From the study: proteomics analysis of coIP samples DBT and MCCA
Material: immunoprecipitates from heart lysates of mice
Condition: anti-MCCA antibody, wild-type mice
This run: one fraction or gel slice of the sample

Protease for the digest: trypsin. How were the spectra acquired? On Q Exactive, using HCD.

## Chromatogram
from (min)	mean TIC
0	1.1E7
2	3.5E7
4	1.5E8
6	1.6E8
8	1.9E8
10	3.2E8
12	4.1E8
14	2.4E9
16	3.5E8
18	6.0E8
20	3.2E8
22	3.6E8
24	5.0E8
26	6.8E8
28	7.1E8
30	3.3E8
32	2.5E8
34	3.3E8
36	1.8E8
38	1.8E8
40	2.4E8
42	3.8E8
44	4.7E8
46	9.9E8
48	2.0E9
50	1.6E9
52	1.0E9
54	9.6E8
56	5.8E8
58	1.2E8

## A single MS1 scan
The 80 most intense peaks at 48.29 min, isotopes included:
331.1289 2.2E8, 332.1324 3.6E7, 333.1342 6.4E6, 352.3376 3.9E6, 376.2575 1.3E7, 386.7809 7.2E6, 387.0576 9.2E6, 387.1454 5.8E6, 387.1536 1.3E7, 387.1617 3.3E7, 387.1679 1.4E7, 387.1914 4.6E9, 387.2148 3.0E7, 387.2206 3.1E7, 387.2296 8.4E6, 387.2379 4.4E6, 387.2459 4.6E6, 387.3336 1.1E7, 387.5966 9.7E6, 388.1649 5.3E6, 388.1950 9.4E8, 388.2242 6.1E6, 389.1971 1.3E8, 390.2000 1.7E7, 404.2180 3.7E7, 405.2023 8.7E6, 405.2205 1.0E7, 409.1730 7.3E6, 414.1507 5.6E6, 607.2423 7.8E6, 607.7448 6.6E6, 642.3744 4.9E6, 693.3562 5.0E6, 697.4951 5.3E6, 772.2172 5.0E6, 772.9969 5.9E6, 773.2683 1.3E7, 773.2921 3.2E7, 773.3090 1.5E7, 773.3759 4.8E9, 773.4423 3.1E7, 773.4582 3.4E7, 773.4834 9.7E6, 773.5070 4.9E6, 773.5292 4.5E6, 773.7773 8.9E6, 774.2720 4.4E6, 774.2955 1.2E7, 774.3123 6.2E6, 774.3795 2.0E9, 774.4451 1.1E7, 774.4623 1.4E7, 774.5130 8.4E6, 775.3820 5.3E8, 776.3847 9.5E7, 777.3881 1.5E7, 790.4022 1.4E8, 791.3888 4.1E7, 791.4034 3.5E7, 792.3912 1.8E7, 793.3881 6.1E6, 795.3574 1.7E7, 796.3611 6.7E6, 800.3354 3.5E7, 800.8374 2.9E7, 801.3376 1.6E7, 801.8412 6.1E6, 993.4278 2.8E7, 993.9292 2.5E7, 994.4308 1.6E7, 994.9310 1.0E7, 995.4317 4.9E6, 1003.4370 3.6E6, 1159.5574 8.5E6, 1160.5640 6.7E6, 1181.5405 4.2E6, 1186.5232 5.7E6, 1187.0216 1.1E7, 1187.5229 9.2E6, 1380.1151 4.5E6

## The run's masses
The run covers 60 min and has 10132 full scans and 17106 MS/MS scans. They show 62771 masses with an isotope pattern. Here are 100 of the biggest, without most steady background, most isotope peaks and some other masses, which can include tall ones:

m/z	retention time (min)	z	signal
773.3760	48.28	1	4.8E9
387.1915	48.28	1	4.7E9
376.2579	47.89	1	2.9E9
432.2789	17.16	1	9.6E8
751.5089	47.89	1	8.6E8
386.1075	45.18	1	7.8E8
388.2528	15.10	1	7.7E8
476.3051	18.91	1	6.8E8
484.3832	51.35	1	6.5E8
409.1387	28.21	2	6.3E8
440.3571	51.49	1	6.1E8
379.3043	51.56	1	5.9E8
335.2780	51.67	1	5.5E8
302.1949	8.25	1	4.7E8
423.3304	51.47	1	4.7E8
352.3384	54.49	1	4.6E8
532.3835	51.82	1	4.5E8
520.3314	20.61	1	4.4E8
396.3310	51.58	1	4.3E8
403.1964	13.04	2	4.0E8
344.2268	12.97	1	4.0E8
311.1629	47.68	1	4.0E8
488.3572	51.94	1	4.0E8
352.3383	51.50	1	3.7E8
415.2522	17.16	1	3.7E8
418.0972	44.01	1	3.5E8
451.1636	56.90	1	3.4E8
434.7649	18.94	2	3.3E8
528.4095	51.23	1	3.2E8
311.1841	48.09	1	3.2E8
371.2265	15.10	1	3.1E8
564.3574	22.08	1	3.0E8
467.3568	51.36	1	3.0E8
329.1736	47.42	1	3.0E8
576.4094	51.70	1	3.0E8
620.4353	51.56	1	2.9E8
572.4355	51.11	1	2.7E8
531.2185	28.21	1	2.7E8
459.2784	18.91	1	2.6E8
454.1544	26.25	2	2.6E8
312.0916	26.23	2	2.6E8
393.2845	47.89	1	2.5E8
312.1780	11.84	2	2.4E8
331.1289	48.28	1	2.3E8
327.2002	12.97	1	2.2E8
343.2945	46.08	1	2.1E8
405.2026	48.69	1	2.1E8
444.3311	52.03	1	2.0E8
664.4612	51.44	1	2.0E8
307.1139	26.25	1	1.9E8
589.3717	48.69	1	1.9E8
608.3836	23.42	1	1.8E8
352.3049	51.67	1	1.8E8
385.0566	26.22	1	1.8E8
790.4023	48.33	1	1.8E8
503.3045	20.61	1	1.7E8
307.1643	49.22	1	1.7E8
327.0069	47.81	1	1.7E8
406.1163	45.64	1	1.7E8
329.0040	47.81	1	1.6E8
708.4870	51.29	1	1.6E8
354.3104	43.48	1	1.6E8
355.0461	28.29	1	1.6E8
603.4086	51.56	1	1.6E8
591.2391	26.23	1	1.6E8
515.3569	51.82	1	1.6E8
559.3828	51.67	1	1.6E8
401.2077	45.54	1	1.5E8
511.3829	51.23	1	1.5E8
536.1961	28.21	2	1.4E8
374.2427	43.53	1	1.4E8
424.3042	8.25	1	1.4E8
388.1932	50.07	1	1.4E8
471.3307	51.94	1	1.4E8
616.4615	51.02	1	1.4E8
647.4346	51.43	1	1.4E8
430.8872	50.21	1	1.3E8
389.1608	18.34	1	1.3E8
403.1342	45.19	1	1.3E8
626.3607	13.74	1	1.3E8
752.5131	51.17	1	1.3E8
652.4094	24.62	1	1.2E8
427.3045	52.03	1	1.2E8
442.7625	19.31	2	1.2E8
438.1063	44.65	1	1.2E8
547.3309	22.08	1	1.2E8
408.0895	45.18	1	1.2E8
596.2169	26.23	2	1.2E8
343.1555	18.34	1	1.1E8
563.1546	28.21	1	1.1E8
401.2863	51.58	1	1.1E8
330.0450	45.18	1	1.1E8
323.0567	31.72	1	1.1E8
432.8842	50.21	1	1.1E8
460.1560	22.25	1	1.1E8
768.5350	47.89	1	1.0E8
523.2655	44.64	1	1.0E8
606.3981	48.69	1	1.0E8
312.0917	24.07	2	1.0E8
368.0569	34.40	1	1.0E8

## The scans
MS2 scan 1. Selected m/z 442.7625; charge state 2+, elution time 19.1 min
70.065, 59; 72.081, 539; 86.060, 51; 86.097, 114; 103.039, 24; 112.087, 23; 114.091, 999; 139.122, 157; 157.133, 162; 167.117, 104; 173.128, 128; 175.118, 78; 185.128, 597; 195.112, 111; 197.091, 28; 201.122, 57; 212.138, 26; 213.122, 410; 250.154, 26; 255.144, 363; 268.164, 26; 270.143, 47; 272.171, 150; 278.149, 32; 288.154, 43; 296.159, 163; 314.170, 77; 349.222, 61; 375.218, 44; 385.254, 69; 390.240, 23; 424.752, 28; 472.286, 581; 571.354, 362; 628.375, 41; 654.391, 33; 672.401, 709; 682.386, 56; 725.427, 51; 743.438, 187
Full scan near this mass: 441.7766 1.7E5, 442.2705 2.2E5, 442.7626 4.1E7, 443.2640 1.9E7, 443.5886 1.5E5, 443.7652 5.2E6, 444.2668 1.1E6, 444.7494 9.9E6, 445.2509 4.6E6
Identified fragments: immonium P at 70.065, immonium V at 72.081, immonium L/I at 86.097, immonium R-NH3 at 112.087, a1 at 114.091, TV-CO internal at 173.128, y1 at 175.118, a2 at 185.128, b2-H2O at 195.112, TV internal at 201.122, b2 at 213.122, y2-NH3 at 255.144, TVS-H2O internal at 270.143, y2 at 272.171, TVS internal at 288.154, b3-H2O at 296.159, b3 at 314.170, y3 at 385.254, y4 at 472.286, y5 at 571.354, y6-H2O at 654.391, y6 at 672.401, y7-H2O at 725.427, y7 at 743.438
Proposed peptide: (ac)-VATVSLPR (moderate, 80%)
Protein: Trypsin (P00761, Sus scrofa), a common contaminant, if the peptide is right

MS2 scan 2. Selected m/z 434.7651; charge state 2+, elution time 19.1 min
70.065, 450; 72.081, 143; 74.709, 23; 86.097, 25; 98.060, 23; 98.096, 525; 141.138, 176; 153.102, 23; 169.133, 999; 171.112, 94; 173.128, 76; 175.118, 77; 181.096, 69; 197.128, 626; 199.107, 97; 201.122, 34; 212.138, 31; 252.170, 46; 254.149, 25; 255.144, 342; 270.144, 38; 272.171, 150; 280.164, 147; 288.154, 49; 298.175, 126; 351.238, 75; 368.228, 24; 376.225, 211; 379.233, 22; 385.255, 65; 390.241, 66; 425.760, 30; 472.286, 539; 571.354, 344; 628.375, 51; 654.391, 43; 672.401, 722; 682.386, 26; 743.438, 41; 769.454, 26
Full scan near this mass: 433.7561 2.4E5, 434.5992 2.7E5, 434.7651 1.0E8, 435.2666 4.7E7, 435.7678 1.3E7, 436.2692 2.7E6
Identified fragments: immonium P at 70.065, immonium V at 72.081, immonium L/I at 86.097, a2 at 173.128, y1 at 175.118, b2 at 201.122, y2-NH3 at 255.144, y2 at 272.171, b3-H2O at 280.164, b3 at 298.175, b4-H2O at 379.233, parent-H2O²⁺ at 425.760, y4 at 472.286, y5 at 571.354
Proposed peptide: LSPVISPR (high, 85%); or LSPVSIPR (very low, 10%)
Two adjacent residues could be the other way round.
Protein: Phosphodiesterase (Pde4d, F6QFD1)

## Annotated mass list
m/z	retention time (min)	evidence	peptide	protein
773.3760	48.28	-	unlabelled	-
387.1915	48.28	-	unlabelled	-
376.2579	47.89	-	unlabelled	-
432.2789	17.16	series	likely a PEG-type polymer or detergent, one of a series with steps of C2H4O	-
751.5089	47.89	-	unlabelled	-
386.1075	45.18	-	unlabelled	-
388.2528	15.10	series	likely a PEG-type polymer or detergent, one of a series with steps of C2H4O	-
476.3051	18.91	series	likely a PEG-type polymer or detergent, one of a series with steps of C2H4O	-
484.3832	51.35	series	likely a PEG-type polymer or detergent, one of a series with steps of C2H4O	-
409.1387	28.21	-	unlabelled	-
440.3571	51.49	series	likely a PEG-type polymer or detergent, one of a series with steps of C2H4O	-
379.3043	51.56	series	likely a PEG-type polymer or detergent, one of a series with steps of C2H4O	-
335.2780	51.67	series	likely a PEG-type polymer or detergent, one of a series with steps of C2H4O	-
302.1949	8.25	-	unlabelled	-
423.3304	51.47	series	likely a PEG-type polymer or detergent, one of a series with steps of C2H4O	-
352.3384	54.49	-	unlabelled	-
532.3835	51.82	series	likely a PEG-type polymer or detergent, one of a series with steps of C2H4O	-
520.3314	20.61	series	likely a PEG-type polymer or detergent, one of a series with steps of C2H4O	-
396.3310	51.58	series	likely a PEG-type polymer or detergent, one of a series with steps of C2H4O	-
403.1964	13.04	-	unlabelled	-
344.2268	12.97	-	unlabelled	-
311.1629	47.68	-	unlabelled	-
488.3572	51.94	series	likely a PEG-type polymer or detergent, one of a series with steps of C2H4O	-
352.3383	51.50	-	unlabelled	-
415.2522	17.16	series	likely a PEG-type polymer or detergent, one of a series with steps of C2H4O	-
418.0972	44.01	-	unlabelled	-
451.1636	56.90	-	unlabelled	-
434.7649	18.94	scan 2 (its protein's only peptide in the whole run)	LSPVISPR	Pde4d (rests on one peptide)
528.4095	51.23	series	likely a PEG-type polymer or detergent, one of a series with steps of C2H4O	-
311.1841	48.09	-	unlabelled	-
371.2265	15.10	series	likely a PEG-type polymer or detergent, one of a series with steps of C2H4O	-
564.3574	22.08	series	likely a PEG-type polymer or detergent, one of a series with steps of C2H4O	-
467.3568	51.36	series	likely a PEG-type polymer or detergent, one of a series with steps of C2H4O	-
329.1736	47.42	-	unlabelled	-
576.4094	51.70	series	likely a PEG-type polymer or detergent, one of a series with steps of C2H4O	-
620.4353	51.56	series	likely a PEG-type polymer or detergent, one of a series with steps of C2H4O	-
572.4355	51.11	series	likely a PEG-type polymer or detergent, one of a series with steps of C2H4O	-
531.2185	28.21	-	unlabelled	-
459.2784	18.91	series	likely a PEG-type polymer or detergent, one of a series with steps of C2H4O	-
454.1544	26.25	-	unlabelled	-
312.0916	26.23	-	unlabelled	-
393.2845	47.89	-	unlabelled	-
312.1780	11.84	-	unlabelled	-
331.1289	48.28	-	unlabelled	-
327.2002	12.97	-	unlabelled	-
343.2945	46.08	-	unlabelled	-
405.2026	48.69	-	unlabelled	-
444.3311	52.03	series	likely a PEG-type polymer or detergent, one of a series with steps of C2H4O	-
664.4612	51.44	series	likely a PEG-type polymer or detergent, one of a series with steps of C2H4O	-
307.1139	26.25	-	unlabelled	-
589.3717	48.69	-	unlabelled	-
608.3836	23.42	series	likely a PEG-type polymer or detergent, one of a series with steps of C2H4O	-
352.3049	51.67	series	likely a PEG-type polymer or detergent, one of a series with steps of C2H4O	-
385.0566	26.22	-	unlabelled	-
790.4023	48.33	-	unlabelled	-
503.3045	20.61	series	likely a PEG-type polymer or detergent, one of a series with steps of C2H4O	-
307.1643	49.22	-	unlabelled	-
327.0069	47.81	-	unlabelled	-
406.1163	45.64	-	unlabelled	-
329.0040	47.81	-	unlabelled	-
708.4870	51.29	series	likely a PEG-type polymer or detergent, one of a series with steps of C2H4O	-
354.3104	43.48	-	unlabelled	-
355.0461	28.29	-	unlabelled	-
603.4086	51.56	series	likely a PEG-type polymer or detergent, one of a series with steps of C2H4O	-
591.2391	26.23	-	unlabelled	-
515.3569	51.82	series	likely a PEG-type polymer or detergent, one of a series with steps of C2H4O	-
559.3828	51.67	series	likely a PEG-type polymer or detergent, one of a series with steps of C2H4O	-
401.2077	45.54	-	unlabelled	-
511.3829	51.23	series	likely a PEG-type polymer or detergent, one of a series with steps of C2H4O	-
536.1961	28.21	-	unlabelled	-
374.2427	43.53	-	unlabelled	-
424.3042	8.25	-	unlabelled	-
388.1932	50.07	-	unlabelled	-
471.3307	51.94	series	likely a PEG-type polymer or detergent, one of a series with steps of C2H4O	-
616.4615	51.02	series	likely a PEG-type polymer or detergent, one of a series with steps of C2H4O	-
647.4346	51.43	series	likely a PEG-type polymer or detergent, one of a series with steps of C2H4O	-
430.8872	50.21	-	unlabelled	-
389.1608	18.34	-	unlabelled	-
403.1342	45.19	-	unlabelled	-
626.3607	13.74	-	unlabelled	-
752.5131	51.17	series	likely a PEG-type polymer or detergent, one of a series with steps of C2H4O	-
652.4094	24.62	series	likely a PEG-type polymer or detergent, one of a series with steps of C2H4O	-
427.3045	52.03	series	likely a PEG-type polymer or detergent, one of a series with steps of C2H4O	-
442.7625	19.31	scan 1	(ac)-VATVSLPR (uncertain)	Trypsin (P00761) of Sus scrofa, a contaminant, if the peptide is right
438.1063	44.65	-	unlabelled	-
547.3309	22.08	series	likely a PEG-type polymer or detergent, one of a series with steps of C2H4O	-
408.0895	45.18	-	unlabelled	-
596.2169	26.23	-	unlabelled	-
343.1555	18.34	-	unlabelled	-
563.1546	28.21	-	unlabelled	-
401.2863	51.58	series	likely a PEG-type polymer or detergent, one of a series with steps of C2H4O	-
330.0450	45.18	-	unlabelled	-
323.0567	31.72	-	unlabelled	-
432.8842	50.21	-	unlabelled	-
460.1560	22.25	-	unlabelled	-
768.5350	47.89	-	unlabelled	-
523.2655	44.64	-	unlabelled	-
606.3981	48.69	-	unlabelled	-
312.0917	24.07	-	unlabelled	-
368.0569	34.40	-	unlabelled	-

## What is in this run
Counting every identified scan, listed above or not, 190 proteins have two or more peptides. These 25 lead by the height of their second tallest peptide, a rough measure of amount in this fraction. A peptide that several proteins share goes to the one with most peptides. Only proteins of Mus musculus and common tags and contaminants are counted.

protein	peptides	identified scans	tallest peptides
Keratin, type II cytoskeletal 1 (KRT1, P04264, Homo sapiens), a common contaminant	45	108	9.7E7 9.0E7 6.5E7
Trypsin (P00761, Sus scrofa), a common contaminant	7	79	3.9E9 7.5E7 1.5E7
Keratin, type I cytoskeletal 10 (KRT10, P13645, Homo sapiens), a common contaminant	35	107	1.2E8 7.3E7 6.5E7
Myosin light polypeptide 6 (Myl6, Q60605)	8	38	8.0E7 5.6E7 4.7E7
Myoglobin (Mb, P04247)	13	44	5.7E7 4.5E7 2.2E7
Keratin, type II cytoskeletal 2 epidermal (KRT2, P35908, Homo sapiens), a common contaminant	36	70	5.6E7 4.1E7 4.0E7
Hemoglobin subunit alpha (Hba, P01942)	8	23	3.4E7 2.5E7 5.8E6
Myosin regulatory light chain 12B (Myl12b, Q3THE2)	9	21	4.9E7 1.9E7 1.1E7
Small ribosomal subunit protein uS15 (Rps13, P62301)	9	19	2.5E7 1.5E7 1.2E7
Keratin, type I cytoskeletal 9 (KRT9, P35527, Homo sapiens), a common contaminant	22	44	1.5E8 1.4E7 1.3E7
Hemoglobin subunit beta-1 (Hbb-b1, P02088)	11	38	1.8E7 1.2E7 1.1E7
ENSMUSG00000076577 protein (Igkv8-30, Q52L64)	6	9	1.0E7 1.0E7 3.3E6
Myosin regulatory light chain 2, ventricular/cardiac muscle isoform (Myl2, P51667)	10	15	1.1E7 9.8E6 4.6E6
Immunoglobulin G-binding protein G (spg, P06654, Streptococcus sp.), a common contaminant	7	15	1.3E7 8.8E6 5.2E6
Cytochrome c oxidase subunit NDUFA4 (Ndufa4, Q62425)	6	10	9.9E6 8.6E6 4.9E6
Mitochondrial pyruvate carrier 2 (Mpc2, Q9D023)	9	32	1.1E7 8.5E6 7.6E6
ADP/ATP translocase 1 (Slc25a4, P48962)	16	18	9.4E6 7.5E6 7.0E6
ADP-ribosylation factor 1 (Arf1, P84078) (or a close relative)	8	11	8.1E6 7.0E6 6.6E6
Histone H3.3 (H3-3a, P84244) (or a close relative)	2	3	9.0E6 7.0E6
Small ribosomal subunit protein bS16m (Mrps16, Q9CPX7)	5	6	1.2E7 6.7E6 1.3E6
Cytochrome c oxidase subunit 5B, mitochondrial (Cox5b, P19536)	3	5	7.4E6 6.6E6 5.7E5
Small ribosomal subunit protein uS10 (Rps20, P60867)	4	9	8.5E6 6.2E6 1.8E6
Keratin, type II cytoskeletal 5 (KRT5, P13647, Homo sapiens), a common contaminant	19	21	7.2E6 5.7E6 5.6E6
CDGSH iron-sulfur domain-containing protein 3, mitochondrial (Cisd3, B1AR13)	5	7	5.9E6 5.7E6 2.6E6
Small ribosomal subunit protein uS13 (Rps18, P62270)	10	11	6.6E6 5.6E6 3.8E6